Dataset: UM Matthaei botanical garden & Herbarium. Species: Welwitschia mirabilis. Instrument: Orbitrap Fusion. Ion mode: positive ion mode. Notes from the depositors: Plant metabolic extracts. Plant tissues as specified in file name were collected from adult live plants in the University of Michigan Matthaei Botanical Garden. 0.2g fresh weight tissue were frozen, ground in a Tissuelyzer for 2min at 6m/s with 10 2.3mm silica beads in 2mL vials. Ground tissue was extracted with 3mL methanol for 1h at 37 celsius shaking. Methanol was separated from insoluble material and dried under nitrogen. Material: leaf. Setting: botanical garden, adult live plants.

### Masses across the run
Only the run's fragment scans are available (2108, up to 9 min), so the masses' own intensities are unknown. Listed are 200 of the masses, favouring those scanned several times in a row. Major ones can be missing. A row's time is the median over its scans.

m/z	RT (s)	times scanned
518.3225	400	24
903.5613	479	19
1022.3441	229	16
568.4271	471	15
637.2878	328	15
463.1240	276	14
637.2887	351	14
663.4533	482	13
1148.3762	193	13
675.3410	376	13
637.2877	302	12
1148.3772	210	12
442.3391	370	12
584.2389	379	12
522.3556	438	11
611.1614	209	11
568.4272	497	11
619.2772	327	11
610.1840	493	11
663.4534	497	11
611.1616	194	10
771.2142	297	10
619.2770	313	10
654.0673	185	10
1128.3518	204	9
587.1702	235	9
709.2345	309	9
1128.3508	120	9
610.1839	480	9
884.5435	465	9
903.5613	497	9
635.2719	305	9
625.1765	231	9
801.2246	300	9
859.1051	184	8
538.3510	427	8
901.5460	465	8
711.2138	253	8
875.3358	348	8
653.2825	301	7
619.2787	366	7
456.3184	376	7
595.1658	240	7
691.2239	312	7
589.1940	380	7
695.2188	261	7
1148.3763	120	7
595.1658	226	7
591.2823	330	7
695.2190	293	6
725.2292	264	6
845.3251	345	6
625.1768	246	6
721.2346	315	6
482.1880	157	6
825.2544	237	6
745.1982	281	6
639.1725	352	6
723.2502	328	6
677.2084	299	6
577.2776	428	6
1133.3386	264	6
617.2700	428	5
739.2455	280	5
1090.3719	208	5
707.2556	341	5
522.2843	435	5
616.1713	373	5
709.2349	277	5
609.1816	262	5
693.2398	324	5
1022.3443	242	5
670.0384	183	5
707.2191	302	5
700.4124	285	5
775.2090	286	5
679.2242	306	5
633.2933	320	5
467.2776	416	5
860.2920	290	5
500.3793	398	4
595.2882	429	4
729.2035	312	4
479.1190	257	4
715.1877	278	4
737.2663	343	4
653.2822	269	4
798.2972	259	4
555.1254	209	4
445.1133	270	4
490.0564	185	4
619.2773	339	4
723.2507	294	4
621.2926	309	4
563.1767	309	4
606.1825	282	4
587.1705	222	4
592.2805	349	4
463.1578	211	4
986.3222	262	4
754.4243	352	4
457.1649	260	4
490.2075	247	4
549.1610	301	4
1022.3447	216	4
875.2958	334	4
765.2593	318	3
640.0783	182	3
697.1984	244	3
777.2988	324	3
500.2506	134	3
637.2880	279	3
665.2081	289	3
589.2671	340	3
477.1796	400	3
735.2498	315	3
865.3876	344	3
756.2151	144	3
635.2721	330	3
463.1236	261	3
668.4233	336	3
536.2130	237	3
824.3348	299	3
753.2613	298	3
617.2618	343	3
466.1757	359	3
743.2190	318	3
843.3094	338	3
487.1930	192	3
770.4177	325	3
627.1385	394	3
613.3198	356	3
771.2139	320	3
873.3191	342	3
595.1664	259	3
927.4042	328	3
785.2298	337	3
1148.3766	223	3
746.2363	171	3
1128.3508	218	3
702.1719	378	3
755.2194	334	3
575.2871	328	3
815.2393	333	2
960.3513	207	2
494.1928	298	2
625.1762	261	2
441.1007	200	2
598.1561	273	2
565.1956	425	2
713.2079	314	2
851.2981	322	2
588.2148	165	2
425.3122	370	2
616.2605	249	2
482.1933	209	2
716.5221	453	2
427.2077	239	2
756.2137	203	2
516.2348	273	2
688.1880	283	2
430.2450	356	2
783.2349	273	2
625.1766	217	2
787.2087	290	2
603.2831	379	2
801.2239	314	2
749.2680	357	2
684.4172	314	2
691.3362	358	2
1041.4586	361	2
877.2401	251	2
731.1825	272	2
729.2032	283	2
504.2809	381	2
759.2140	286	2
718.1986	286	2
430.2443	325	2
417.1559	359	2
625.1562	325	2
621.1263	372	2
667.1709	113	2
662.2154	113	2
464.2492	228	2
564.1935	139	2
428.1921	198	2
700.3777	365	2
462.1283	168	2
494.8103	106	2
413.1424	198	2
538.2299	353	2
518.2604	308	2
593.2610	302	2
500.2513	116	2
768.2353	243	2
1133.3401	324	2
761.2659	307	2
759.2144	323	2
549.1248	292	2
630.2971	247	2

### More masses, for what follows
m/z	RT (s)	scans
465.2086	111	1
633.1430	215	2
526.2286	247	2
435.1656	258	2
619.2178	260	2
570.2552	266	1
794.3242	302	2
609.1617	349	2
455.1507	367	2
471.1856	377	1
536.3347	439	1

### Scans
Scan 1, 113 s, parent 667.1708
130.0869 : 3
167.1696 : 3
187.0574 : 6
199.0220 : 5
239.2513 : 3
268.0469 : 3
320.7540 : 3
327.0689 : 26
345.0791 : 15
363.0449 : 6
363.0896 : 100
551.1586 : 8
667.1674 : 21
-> [M+Na]+ of C24H36O20; a weak lead is CC1OC(O)C(OC2OC(C(=O)O)C(OC3OC(C)C(O)C(O)C3OC3OC(C(=O)O)=CC(O)C3O)C(O)C2O)C(O)C1O or something close to it. Likely class: Organooxygen compounds.

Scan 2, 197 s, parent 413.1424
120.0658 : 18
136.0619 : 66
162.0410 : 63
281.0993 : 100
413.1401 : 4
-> Fragment formulas: 162.0410 C6H4N5O+, 136.0619 C5H6N5+. C15H20N6O8, [M+H]+: N6-Threonylcarbamoyladenosine or an isomer (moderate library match). CC(O)C(NC(=O)Nc1ncnc2c1ncn2C1OC(CO)C(O)C1O)C(=O)O

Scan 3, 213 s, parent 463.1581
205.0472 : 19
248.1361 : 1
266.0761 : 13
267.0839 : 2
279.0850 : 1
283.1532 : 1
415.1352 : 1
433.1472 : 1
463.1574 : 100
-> Assigned product ions: 415.1352 C20H24NaO8+, 279.0850 C12H16NaO6+, 267.0839 C11H16NaO6+, 205.0472 C9H10NaO4+. [M+Na]+ of C21H28O10; best candidate, uncertain: COc1cc(C(O)C(CO)Oc2c(OC)cc(C(O)C(O)CO)cc2OC)ccc1O.
Ranked candidates for C21H28O10 [M+Na]+:
  COc1cc(C(O)C(CO)Oc2c(OC)cc(C(O)C(O)CO)cc2OC)ccc1O 0.61
  something else 0.39

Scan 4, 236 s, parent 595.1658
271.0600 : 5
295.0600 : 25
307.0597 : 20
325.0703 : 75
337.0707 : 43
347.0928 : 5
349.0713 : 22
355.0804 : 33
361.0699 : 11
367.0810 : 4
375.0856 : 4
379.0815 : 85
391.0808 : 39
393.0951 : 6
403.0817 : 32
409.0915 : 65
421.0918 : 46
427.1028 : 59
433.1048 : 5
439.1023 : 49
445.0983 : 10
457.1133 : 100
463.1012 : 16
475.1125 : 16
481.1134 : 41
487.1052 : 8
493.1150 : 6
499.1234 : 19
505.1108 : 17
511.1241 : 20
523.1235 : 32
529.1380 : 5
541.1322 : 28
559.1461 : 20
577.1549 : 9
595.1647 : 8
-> Fragments: 481.1134 C25H21O10+, 457.1133 C23H21O10+, 427.1028 C22H19O9+, 355.0804 C19H15O7+, 337.0707 C19H13O6+, 325.0703 C18H13O6+. Neutral formula C27H30O15 ([M+H]+); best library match Vicenin 2, SMILES O=c1cc(-c2ccc(O)cc2)oc2c(C3OC(CO)C(O)C(O)C3O)c(O)c(C3OC(CO)C(O)C(O)C3O)c(O)c12. Class: Phenylpropanoids and polyketides / Flavonoids.

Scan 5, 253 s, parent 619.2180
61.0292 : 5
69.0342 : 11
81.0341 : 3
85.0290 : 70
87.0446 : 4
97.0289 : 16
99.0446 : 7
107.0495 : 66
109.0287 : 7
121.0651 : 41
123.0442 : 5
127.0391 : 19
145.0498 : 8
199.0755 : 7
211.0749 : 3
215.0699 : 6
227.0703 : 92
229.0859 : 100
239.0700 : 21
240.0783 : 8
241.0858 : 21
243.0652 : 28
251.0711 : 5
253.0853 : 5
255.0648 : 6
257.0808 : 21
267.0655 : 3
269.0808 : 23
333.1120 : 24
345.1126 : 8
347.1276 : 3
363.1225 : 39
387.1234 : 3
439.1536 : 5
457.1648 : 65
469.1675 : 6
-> Neutral losses: C6H10O5 to 457.1648. Assigned ions: 229.0859 C14H13O3+, 227.0703 C14H11O3+, 107.0495 C7H7O+, 85.0290 C4H5O2+. [M+H]+ of C34H34O11; a weak lead is OCC1OC(Oc2cc(CCc3ccc(O)cc3)c3c(c2)OC(c2ccc(O)cc2)C3c2cc(O)cc(O)c2)C(O)C(O)C1O or something close to it.

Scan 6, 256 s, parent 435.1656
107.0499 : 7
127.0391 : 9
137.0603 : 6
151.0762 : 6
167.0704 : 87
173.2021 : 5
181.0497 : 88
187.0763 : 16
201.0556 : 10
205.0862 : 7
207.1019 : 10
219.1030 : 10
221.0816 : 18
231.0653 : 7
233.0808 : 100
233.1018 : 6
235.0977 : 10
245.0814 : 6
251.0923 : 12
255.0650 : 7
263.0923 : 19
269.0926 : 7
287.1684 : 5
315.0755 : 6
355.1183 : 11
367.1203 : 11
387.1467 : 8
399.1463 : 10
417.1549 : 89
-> Neutral losses: H2O to 417.1549. Assigned product ions: 417.1549 C22H25O8+, 233.0808 C13H13O4+, 181.0497 C9H9O4+. [M+H]+ of C22H26O9; a weak lead is Ciwujiatone, COc1cc(C(=O)C2COC(c3cc(OC)c(O)c(OC)c3)C2CO)cc(OC)c1O or something close to it. Likely class: Furanoid lignans.
Ranked candidates for C22H26O9 [M+H]+:
  Ciwujiatone, COc1cc(C(=O)C2COC(c3cc(OC)c(O)c(OC)c3)C2CO)cc(OC)c1O 0.37
  COc1cc(C2OCC3C2COC3(O)c2cc(OC)c(O)c(OC)c2)cc(OC)c1O (in silico) 0.03
  something else 0.60

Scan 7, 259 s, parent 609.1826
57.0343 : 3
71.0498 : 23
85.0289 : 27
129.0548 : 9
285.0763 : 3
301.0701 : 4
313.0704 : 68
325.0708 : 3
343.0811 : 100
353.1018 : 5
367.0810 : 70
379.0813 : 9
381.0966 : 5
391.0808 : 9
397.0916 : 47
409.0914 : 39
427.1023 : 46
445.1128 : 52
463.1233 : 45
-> Neutral losses: C6H10O4 to 463.1233. Assigned ions: 367.0810 C20H15O7+, 343.0811 C18H15O7+, 313.0704 C17H13O6+. [M+H]+ of C28H32O15; a weak lead is COc1cc(-c2cc(=O)c3c(O)c(C4OC(CO)C(O)C(O)C4OC4OC(C)C(O)C(O)C4O)c(O)cc3o2)ccc1O or something close to it. Likely class: Flavonoids.
Ranked candidates for C28H32O15 [M+H]+:
  COc1cc(-c2cc(=O)c3c(O)c(C4OC(CO)C(O)C(O)C4OC4OC(C)C(O)C(O)C4O)c(O)cc3o2)ccc1O 0.08
  COc1ccc(-c2cc(=O)c3c(O)c(C4OC(CO)C(O)C(O)C4OC4OC(C)C(O)C(O)C4O)c(O)cc3o2)cc1O (in silico) 0.05
  COc1cc2oc(-c3ccc(O)c(O)c3)cc(=O)c2c(O)c1C1OC(CO)C(O)C(O)C1OC1OC(C)C(O)C(O)C1O 0.03
  something else 0.84

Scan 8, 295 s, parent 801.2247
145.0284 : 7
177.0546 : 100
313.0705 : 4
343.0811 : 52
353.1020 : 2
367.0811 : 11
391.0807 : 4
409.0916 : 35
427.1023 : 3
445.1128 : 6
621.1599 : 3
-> Assigned ions: 409.0916 C22H17O8+, 367.0811 C20H15O7+, 343.0811 C18H15O7+, 177.0546 C10H9O3+. [M+H]+ of C38H40O19: isoscoparin 2''-[6-(E)-feruloylglucoside], COc1cc(C=CC(=O)OCC2OC(OC3C(c4c(O)cc5oc(-c6ccc(O)c(OC)c6)cc(=O)c5c4O)OC(CO)C(O)C3O)C(O)C(O)C2O)ccc1O, or an isomer much like it. Likely class: Flavonoids.

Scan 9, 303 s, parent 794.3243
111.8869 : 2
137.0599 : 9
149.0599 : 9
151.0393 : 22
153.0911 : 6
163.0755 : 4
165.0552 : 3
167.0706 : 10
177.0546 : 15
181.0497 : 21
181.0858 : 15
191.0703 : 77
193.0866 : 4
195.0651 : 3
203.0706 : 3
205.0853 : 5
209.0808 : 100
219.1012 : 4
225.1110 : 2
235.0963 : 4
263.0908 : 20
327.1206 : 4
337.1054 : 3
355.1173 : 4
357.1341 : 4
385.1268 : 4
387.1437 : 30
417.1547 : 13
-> Assigned product ions: 387.1437 C21H23O7+, 209.0808 C11H13O4+, 191.0703 C11H11O3+, 151.0393 C8H7O3+. [M+NH4]+ of C38H48O17; a weak lead is COc1cc(C(O)C(CO)Oc2c(OC)cc(C3OC(c4cc(OC)c(O)c(OC)c4)C4COCC34)cc2OC)ccc1OC1OC(CO)C(O)C(O)C1O or something close to it.

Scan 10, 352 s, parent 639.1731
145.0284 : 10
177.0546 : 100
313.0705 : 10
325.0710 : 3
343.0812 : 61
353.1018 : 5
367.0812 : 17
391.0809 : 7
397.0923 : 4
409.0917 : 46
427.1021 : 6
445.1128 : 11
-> Peaks explained: 343.0812 C18H15O7+, 177.0546 C10H9O3+. [M+H]+ of C32H30O14; a weak lead is Isoscoparin 2''-O-ferulate, COc1cc(C=CC(=O)OC2C(c3c(O)cc4oc(-c5ccc(O)c(OC)c5)cc(=O)c4c3O)OC(CO)C(O)C2O)ccc1O or something close to it. Likely class: Flavonoids.
Ranked candidates for C32H30O14 [M+H]+:
  Isoscoparin 2''-O-ferulate, COc1cc(C=CC(=O)OC2C(c3c(O)cc4oc(-c5ccc(O)c(OC)c5)cc(=O)c4c3O)OC(CO)C(O)C2O)ccc1O 0.10
  COc1cc(C=CC(=O)OCC2OC(c3c(O)cc4oc(-c5ccc(O)c(OC)c5)cc(=O)c4c3O)C(O)C(O)C2O)ccc1O (in silico) 0.03
  something else 0.87

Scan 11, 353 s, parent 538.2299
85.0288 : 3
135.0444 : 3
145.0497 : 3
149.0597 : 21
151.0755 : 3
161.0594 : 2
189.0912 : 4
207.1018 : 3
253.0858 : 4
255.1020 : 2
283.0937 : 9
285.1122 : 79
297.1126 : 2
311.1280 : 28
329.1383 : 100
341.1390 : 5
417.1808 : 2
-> Assigned ions: 329.1383 C19H21O5+, 311.1280 C19H19O4+, 285.1122 C17H17O4+, 149.0597 C9H9O2+. [M+NH4]+ of C26H32O11; a weak lead is COc1cc(CCCO)cc2c1OC(c1ccc3c(c1)OCO3)C2COC1OC(CO)C(O)C(O)C1O or something close to it. Likely class: 2-arylbenzofuran flavonoids.
Ranked candidates for C26H32O11 [M+NH4]+:
  COc1cc(CCCO)cc2c1OC(c1ccc3c(c1)OCO3)C2COC1OC(CO)C(O)C(O)C1O 0.32
  something else 0.68

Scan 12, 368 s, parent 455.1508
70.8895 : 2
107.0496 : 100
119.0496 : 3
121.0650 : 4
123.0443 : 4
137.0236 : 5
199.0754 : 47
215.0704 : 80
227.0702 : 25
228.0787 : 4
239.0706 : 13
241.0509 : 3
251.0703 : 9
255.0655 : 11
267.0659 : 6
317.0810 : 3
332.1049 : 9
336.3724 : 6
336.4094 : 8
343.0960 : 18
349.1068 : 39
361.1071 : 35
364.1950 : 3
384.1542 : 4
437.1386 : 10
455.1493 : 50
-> Assigned product ions: 349.1068 C21H17O5+, 215.0704 C13H11O3+, 199.0754 C13H11O2+, 107.0496 C7H7O+. Neutral formula C28H22O6 ([M+H]+); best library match epsilon-viniferin, SMILES Oc1ccc(C=Cc2cc(O)cc3c2C(c2cc(O)cc(O)c2)C(c2ccc(O)cc2)O3)cc1. Belongs to Phenylpropanoids and polyketides / 2-arylbenzofuran flavonoids.

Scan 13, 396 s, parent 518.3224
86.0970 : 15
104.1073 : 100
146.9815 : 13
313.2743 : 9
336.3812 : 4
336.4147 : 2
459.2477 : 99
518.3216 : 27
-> Neutral losses: C3H9N (trimethylamine) to 459.2477. Marker ions: 104.1073 choline. C24H50NO7P, seen as [M+Na]+: LPC 16:0. Compound class: lysophosphatidylcholine.

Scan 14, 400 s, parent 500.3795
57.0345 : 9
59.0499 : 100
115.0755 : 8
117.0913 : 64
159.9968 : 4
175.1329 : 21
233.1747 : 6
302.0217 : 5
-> Fragments: 233.1747 C12H25O4+, 175.1329 C9H19O3+, 117.0913 C6H13O2+, 115.0755 C6H11O2+, 59.0499 C3H7O+, 57.0345 C3H5O+. Likely PPG (8), CC(O)COC(C)COC(C)COC(C)COC(C)COC(C)COC(C)COC(C)CO (C24H50O9, [M+NH4]+). Likely class: Organooxygen compounds.
Ranked candidates for C24H50O9 [M+NH4]+:
  PPG (8), CC(O)COC(C)COC(C)COC(C)COC(C)COC(C)COC(C)COC(C)CO 0.72
  CC(O)COC(C)COC(C)COC(C)COCC(C)OCC(C)OCC(C)OCC(C)O 0.06
  something else 0.22

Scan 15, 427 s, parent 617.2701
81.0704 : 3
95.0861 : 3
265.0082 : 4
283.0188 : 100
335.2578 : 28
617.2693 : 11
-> Fragments: 283.0188 C6H13NaO9P+, 265.0082 C6H11NaO8P+. A weak lead: LPI 18:3, C27H47O12P, [M+Na]+.

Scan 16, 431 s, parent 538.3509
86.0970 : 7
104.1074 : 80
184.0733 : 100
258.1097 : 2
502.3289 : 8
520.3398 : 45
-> Fragment formulas: 520.3398 C26H51NO7P+, 184.0733 C5H15NO4P+, 104.1074 C5H14NO+. Lipid LPC 18:1;O (C26H52NO8P, [M+H]+); chains and positions are not fixed.

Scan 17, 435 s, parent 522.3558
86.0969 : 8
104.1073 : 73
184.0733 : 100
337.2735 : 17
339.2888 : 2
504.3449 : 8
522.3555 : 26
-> Fragments are those of a lysophosphatidylcholine. Mass fits LPC 18:1, C26H52NO7P, as [M+H]+.

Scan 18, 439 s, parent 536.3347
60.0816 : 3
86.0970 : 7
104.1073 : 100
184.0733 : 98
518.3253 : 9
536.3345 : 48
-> Peaks explained: 518.3253 C26H49NO7P+, 184.0733 C5H15NO4P+, 104.1073 C5H14NO+, 86.0970 C5H12N+. A weak lead: LPC 18:2;O, C26H50NO8P, [M+H]+.

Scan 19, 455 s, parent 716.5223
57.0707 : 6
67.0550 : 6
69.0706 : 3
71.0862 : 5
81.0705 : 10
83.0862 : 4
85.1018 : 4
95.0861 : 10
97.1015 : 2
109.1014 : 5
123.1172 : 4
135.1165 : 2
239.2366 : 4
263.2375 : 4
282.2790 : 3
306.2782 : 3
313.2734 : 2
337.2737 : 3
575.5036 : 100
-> Level 3: PE 34:2 | C39H74NO8P | [M+H]+. Only the total of carbons and double bonds is known.

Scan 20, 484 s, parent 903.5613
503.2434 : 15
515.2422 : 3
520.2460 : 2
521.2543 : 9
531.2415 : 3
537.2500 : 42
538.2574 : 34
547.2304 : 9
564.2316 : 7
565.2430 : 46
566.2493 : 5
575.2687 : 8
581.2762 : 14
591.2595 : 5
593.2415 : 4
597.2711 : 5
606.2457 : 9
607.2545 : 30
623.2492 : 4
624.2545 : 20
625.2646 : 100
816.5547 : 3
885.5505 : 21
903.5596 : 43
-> Neutral losses: H2O to 885.5505. Peaks explained: 625.2646 C35H37N4O7+, 607.2545 C35H35N4O6+, 565.2430 C33H33N4O5+, 537.2500 C32H33N4O4+. [M+H]+ of C55H74N4O7; a weak lead is C=Cc1c(C)c2cc3nc(c4c5nc(cc6[nH]c(cc1[nH]2)c(C)c6CC)C(C)=C5C(=O)OC4(O)C(=O)OC)C(CCC(=O)OCC=C(C)CCCC(C)CCCC(C)CCCC(C)C)C3C or something close to it. Likely class: Tetrapyrroles and derivatives.

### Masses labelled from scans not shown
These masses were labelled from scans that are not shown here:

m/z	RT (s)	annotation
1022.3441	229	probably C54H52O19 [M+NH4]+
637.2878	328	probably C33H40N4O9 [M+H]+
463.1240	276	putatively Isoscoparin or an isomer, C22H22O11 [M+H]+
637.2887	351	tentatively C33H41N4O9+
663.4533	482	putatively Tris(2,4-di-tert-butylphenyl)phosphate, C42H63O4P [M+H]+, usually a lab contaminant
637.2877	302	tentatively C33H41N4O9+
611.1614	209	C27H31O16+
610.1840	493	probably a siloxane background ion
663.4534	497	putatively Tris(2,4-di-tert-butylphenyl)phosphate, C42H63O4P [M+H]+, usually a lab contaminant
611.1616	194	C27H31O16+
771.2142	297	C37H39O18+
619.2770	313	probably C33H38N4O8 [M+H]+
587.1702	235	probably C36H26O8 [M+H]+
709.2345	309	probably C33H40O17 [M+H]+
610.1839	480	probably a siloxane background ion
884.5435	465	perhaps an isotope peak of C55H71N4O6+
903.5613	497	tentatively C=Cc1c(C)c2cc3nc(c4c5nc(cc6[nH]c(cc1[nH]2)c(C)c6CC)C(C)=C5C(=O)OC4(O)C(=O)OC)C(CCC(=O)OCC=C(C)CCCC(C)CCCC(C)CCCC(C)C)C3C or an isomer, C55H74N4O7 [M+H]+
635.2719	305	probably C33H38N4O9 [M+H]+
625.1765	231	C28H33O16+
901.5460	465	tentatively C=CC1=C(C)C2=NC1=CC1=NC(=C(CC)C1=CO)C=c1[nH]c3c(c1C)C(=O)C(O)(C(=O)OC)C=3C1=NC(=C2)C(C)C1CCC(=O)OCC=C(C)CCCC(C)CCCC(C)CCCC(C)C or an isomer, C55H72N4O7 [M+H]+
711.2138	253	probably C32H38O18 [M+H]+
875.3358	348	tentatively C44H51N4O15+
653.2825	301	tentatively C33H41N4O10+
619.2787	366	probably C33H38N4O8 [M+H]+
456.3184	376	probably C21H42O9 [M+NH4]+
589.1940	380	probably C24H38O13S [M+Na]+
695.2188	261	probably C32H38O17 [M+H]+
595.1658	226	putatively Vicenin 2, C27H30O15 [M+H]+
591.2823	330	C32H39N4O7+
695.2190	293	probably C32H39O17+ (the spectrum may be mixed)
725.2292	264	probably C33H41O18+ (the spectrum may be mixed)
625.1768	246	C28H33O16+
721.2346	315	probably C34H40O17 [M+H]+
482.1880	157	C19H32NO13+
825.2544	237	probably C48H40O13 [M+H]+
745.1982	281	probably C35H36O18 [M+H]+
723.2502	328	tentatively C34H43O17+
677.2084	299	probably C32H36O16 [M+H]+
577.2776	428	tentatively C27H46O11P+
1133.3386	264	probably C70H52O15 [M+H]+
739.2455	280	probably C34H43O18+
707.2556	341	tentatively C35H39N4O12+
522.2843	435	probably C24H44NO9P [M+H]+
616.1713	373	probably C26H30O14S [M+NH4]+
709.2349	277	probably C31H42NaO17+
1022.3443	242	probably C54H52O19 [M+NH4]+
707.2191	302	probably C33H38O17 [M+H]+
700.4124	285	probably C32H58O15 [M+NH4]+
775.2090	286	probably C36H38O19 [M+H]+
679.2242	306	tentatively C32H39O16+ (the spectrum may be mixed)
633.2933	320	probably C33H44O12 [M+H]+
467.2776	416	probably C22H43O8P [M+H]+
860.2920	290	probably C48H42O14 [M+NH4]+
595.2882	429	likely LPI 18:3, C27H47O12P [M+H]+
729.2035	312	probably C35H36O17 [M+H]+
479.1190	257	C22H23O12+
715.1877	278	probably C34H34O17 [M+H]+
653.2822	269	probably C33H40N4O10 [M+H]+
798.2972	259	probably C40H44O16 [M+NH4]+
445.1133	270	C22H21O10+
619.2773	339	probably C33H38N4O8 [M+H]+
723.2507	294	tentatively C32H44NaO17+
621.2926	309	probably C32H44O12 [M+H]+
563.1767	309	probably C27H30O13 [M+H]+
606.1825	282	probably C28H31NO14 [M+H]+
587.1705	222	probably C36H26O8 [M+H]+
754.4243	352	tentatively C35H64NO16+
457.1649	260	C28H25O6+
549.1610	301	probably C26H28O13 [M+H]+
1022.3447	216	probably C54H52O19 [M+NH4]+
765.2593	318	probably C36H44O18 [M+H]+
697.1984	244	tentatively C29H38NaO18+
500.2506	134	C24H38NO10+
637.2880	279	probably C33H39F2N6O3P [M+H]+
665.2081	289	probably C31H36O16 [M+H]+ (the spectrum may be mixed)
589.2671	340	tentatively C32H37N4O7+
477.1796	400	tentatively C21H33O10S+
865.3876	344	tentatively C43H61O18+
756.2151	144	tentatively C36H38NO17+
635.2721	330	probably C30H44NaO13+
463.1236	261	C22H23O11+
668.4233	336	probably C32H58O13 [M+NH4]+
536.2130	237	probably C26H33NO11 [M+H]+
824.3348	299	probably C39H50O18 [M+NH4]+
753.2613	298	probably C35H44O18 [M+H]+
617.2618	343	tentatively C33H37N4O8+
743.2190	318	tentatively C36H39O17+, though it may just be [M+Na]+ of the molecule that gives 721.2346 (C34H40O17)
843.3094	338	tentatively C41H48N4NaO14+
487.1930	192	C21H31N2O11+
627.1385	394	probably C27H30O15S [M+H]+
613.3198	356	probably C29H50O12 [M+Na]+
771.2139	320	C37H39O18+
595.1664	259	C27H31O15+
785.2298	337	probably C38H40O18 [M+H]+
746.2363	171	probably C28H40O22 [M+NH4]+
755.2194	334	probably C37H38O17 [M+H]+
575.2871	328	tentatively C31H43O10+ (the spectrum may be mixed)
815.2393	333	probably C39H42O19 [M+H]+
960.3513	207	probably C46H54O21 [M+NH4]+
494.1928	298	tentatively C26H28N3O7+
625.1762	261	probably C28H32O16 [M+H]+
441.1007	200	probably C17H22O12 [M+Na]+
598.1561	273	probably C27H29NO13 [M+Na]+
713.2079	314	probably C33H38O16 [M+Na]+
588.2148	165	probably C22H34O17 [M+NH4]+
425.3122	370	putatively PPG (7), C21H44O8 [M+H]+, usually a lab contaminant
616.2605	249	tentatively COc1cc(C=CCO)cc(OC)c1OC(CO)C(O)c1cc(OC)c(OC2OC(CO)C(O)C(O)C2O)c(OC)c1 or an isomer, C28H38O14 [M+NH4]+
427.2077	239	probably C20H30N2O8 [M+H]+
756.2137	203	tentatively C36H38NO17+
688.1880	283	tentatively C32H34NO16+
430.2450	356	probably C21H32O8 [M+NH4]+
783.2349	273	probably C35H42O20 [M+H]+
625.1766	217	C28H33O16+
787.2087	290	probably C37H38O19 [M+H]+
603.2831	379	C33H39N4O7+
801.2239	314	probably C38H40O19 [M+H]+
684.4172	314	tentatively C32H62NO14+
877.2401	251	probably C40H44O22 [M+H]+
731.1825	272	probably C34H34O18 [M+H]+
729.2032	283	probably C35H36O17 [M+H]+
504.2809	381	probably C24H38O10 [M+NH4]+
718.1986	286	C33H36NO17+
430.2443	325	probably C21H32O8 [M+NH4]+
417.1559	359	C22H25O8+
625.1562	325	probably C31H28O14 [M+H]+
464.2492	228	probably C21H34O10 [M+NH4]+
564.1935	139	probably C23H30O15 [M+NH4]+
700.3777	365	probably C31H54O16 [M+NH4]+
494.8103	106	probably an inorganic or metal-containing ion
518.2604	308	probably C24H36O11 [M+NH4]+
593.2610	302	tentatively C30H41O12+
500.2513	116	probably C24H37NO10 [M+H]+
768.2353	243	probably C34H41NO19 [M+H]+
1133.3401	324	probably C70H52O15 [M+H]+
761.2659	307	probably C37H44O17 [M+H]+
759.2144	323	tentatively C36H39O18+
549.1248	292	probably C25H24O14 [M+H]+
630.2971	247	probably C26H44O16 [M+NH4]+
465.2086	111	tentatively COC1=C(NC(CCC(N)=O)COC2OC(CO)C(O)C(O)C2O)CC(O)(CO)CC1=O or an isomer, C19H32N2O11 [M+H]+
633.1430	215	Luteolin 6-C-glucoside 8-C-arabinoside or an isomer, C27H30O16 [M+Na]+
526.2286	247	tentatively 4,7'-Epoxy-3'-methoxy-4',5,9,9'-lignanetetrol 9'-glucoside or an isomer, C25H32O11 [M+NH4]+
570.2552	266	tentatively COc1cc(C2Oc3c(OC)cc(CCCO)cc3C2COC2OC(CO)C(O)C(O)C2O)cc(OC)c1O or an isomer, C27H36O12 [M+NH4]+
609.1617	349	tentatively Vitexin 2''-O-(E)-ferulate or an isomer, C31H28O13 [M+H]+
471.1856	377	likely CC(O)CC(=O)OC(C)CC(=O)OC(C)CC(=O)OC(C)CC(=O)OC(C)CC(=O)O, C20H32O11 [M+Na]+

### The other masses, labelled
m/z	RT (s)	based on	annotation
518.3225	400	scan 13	putatively LPC 16:0, C24H50NO7P [M+Na]+
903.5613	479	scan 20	tentatively C=Cc1c(C)c2cc3nc(c4c5nc(cc6[nH]c(cc1[nH]2)c(C)c6CC)C(C)=C5C(=O)OC4(O)C(=O)OC)C(CCC(=O)OCC=C(C)CCCC(C)CCCC(C)CCCC(C)C)C3C or an isomer, C55H74N4O7 [M+H]+
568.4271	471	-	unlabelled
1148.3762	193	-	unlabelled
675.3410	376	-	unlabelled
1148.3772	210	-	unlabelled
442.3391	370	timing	probably [M+NH4]+ of the molecule that gives 425.3122 (putatively PPG (7)), usually a lab contaminant
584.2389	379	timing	probably [M+NH4]+ of the molecule that gives 589.1940 (C24H38O13S)
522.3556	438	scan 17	LPC 18:1, C26H52NO7P [M+H]+
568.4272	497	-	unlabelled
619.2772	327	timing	probably [M+H-H2O]+ of the molecule that gives 637.2878 (C33H40N4O9)
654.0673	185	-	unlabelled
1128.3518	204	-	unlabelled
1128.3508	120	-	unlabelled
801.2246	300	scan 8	isoscoparin 2''-[6-(E)-feruloylglucoside] or an isomer, C38H40O19 [M+H]+
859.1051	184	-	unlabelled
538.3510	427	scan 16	LPC 18:1;O, C26H52NO8P [M+H]+
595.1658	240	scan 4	putatively Vicenin 2, C27H30O15 [M+H]+
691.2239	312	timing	probably [M+H]+ of the molecule that gives 713.2079 (C33H38O16)
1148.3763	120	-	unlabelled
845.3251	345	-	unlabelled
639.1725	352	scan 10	tentatively Isoscoparin 2''-O-ferulate or an isomer, C32H30O14 [M+H]+
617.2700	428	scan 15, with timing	probably [M+Na]+ of the molecule that gives 595.2882 (likely LPI 18:3)
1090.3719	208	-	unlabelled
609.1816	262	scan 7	tentatively COc1cc(-c2cc(=O)c3c(O)c(C4OC(CO)C(O)C(O)C4OC4OC(C)C(O)C(O)C4O)c(O)cc3o2)ccc1O or an isomer, C28H32O15 [M+H]+
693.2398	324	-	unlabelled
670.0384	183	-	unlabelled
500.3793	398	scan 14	likely PPG (8), C24H50O9 [M+NH4]+, usually a lab contaminant
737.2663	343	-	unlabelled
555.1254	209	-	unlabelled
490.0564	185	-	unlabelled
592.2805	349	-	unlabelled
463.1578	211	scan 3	tentatively COc1cc(C(O)C(CO)Oc2c(OC)cc(C(O)C(O)CO)cc2OC)ccc1O, C21H28O10 [M+Na]+
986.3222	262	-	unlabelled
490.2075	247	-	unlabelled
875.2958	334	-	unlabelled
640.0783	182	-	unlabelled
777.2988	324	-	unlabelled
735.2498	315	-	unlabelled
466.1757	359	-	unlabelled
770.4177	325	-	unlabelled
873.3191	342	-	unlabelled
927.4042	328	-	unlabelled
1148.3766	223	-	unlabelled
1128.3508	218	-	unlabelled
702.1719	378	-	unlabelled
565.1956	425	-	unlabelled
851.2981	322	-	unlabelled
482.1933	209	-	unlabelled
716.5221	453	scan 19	PE 34:2, C39H74NO8P [M+H]+
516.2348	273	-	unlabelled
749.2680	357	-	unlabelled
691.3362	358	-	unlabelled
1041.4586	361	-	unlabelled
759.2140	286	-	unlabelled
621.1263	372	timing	probably [M+Na]+ of the molecule that gives 616.1713 (C26H30O14S)
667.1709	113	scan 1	tentatively CC1OC(O)C(OC2OC(C(=O)O)C(OC3OC(C)C(O)C(O)C3OC3OC(C(=O)O)=CC(O)C3O)C(O)C2O)C(O)C1O or an isomer, C24H36O20 [M+Na]+
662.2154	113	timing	probably [M+NH4]+ of the molecule that gives 667.1709 (C24H36O20)
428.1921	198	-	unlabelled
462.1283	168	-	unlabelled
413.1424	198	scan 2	tentatively N6-Threonylcarbamoyladenosine or an isomer, C15H20N6O8 [M+H]+
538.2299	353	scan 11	tentatively COc1cc(CCCO)cc2c1OC(c1ccc3c(c1)OCO3)C2COC1OC(CO)C(O)C(O)C1O or an isomer, C26H32O11 [M+NH4]+
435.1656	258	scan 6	tentatively Ciwujiatone or an isomer, C22H26O9 [M+H]+
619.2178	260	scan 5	tentatively OCC1OC(Oc2cc(CCc3ccc(O)cc3)c3c(c2)OC(c2ccc(O)cc2)C3c2cc(O)cc(O)c2)C(O)C(O)C1O or an isomer, C34H34O11 [M+H]+
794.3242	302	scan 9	tentatively COc1cc(C(O)C(CO)Oc2c(OC)cc(C3OC(c4cc(OC)c(O)c(OC)c4)C4COCC34)cc2OC)ccc1OC1OC(CO)C(O)C(O)C1O or an isomer, C38H48O17 [M+NH4]+
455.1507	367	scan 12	putatively epsilon-viniferin, C28H22O6 [M+H]+
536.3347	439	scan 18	tentatively LPC 18:2;O, C26H50NO8P [M+H]+

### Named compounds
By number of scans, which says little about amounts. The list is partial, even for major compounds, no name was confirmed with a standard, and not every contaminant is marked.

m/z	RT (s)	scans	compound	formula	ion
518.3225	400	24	putatively LPC 16:0	C24H50NO7P	[M+Na]+
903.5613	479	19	tentatively C=Cc1c(C)c2cc3nc(c4c5nc(cc6[nH]c(cc1[nH]2)c(C)c6CC)C(C)=C5C(=O)OC4(O)C(=O)OC)C(CCC(=O)OCC=C(C)CCCC(C)CCCC(C)CCCC(C)C)C3C or an isomer	C55H74N4O7	[M+H]+
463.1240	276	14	putatively Isoscoparin or an isomer	C22H22O11	[M+H]+
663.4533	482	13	putatively Tris(2,4-di-tert-butylphenyl)phosphate, usually a lab contaminant	C42H63O4P	[M+H]+
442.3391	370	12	putatively PPG (7), usually a lab contaminant	C21H44O8	probably [M+NH4]+
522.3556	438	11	LPC 18:1	C26H52NO7P	[M+H]+
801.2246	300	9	isoscoparin 2''-[6-(E)-feruloylglucoside] or an isomer	C38H40O19	[M+H]+
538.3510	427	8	LPC 18:1;O	C26H52NO8P	[M+H]+
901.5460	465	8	tentatively C=CC1=C(C)C2=NC1=CC1=NC(=C(CC)C1=CO)C=c1[nH]c3c(c1C)C(=O)C(O)(C(=O)OC)C=3C1=NC(=C2)C(C)C1CCC(=O)OCC=C(C)CCCC(C)CCCC(C)CCCC(C)C or an isomer	C55H72N4O7	[M+H]+
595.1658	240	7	putatively Vicenin 2	C27H30O15	[M+H]+
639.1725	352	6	tentatively Isoscoparin 2''-O-ferulate or an isomer	C32H30O14	[M+H]+
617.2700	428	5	likely LPI 18:3	C27H47O12P	probably [M+Na]+
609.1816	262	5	tentatively COc1cc(-c2cc(=O)c3c(O)c(C4OC(CO)C(O)C(O)C4OC4OC(C)C(O)C(O)C4O)c(O)cc3o2)ccc1O or an isomer	C28H32O15	[M+H]+
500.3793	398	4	likely PPG (8), usually a lab contaminant	C24H50O9	[M+NH4]+
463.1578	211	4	tentatively COc1cc(C(O)C(CO)Oc2c(OC)cc(C(O)C(O)CO)cc2OC)ccc1O	C21H28O10	[M+Na]+
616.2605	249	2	tentatively COc1cc(C=CCO)cc(OC)c1OC(CO)C(O)c1cc(OC)c(OC2OC(CO)C(O)C(O)C2O)c(OC)c1 or an isomer	C28H38O14	[M+NH4]+
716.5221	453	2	PE 34:2	C39H74NO8P	[M+H]+
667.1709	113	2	tentatively CC1OC(O)C(OC2OC(C(=O)O)C(OC3OC(C)C(O)C(O)C3OC3OC(C(=O)O)=CC(O)C3O)C(O)C2O)C(O)C1O or an isomer	C24H36O20	[M+Na]+
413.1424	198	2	tentatively N6-Threonylcarbamoyladenosine or an isomer	C15H20N6O8	[M+H]+
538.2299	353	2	tentatively COc1cc(CCCO)cc2c1OC(c1ccc3c(c1)OCO3)C2COC1OC(CO)C(O)C(O)C1O or an isomer	C26H32O11	[M+NH4]+
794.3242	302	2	tentatively COc1cc(C(O)C(CO)Oc2c(OC)cc(C3OC(c4cc(OC)c(O)c(OC)c4)C4COCC34)cc2OC)ccc1OC1OC(CO)C(O)C(O)C1O or an isomer	C38H48O17	[M+NH4]+
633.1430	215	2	Luteolin 6-C-glucoside 8-C-arabinoside or an isomer	C27H30O16	[M+Na]+
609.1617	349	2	tentatively Vitexin 2''-O-(E)-ferulate or an isomer	C31H28O13	[M+H]+
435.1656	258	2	tentatively Ciwujiatone or an isomer	C22H26O9	[M+H]+
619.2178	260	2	tentatively OCC1OC(Oc2cc(CCc3ccc(O)cc3)c3c(c2)OC(c2ccc(O)cc2)C3c2cc(O)cc(O)c2)C(O)C(O)C1O or an isomer	C34H34O11	[M+H]+
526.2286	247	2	tentatively 4,7'-Epoxy-3'-methoxy-4',5,9,9'-lignanetetrol 9'-glucoside or an isomer	C25H32O11	[M+NH4]+
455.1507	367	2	putatively epsilon-viniferin	C28H22O6	[M+H]+
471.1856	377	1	likely CC(O)CC(=O)OC(C)CC(=O)OC(C)CC(=O)OC(C)CC(=O)OC(C)CC(=O)O	C20H32O11	[M+Na]+
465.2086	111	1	tentatively COC1=C(NC(CCC(N)=O)COC2OC(CO)C(O)C(O)C2O)CC(O)(CO)CC1=O or an isomer	C19H32N2O11	[M+H]+
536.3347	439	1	tentatively LPC 18:2;O	C26H50NO8P	[M+H]+
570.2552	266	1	tentatively COc1cc(C2Oc3c(OC)cc(CCCO)cc3C2COC2OC(CO)C(O)C(O)C2O)cc(OC)c1O or an isomer	C27H36O12	[M+NH4]+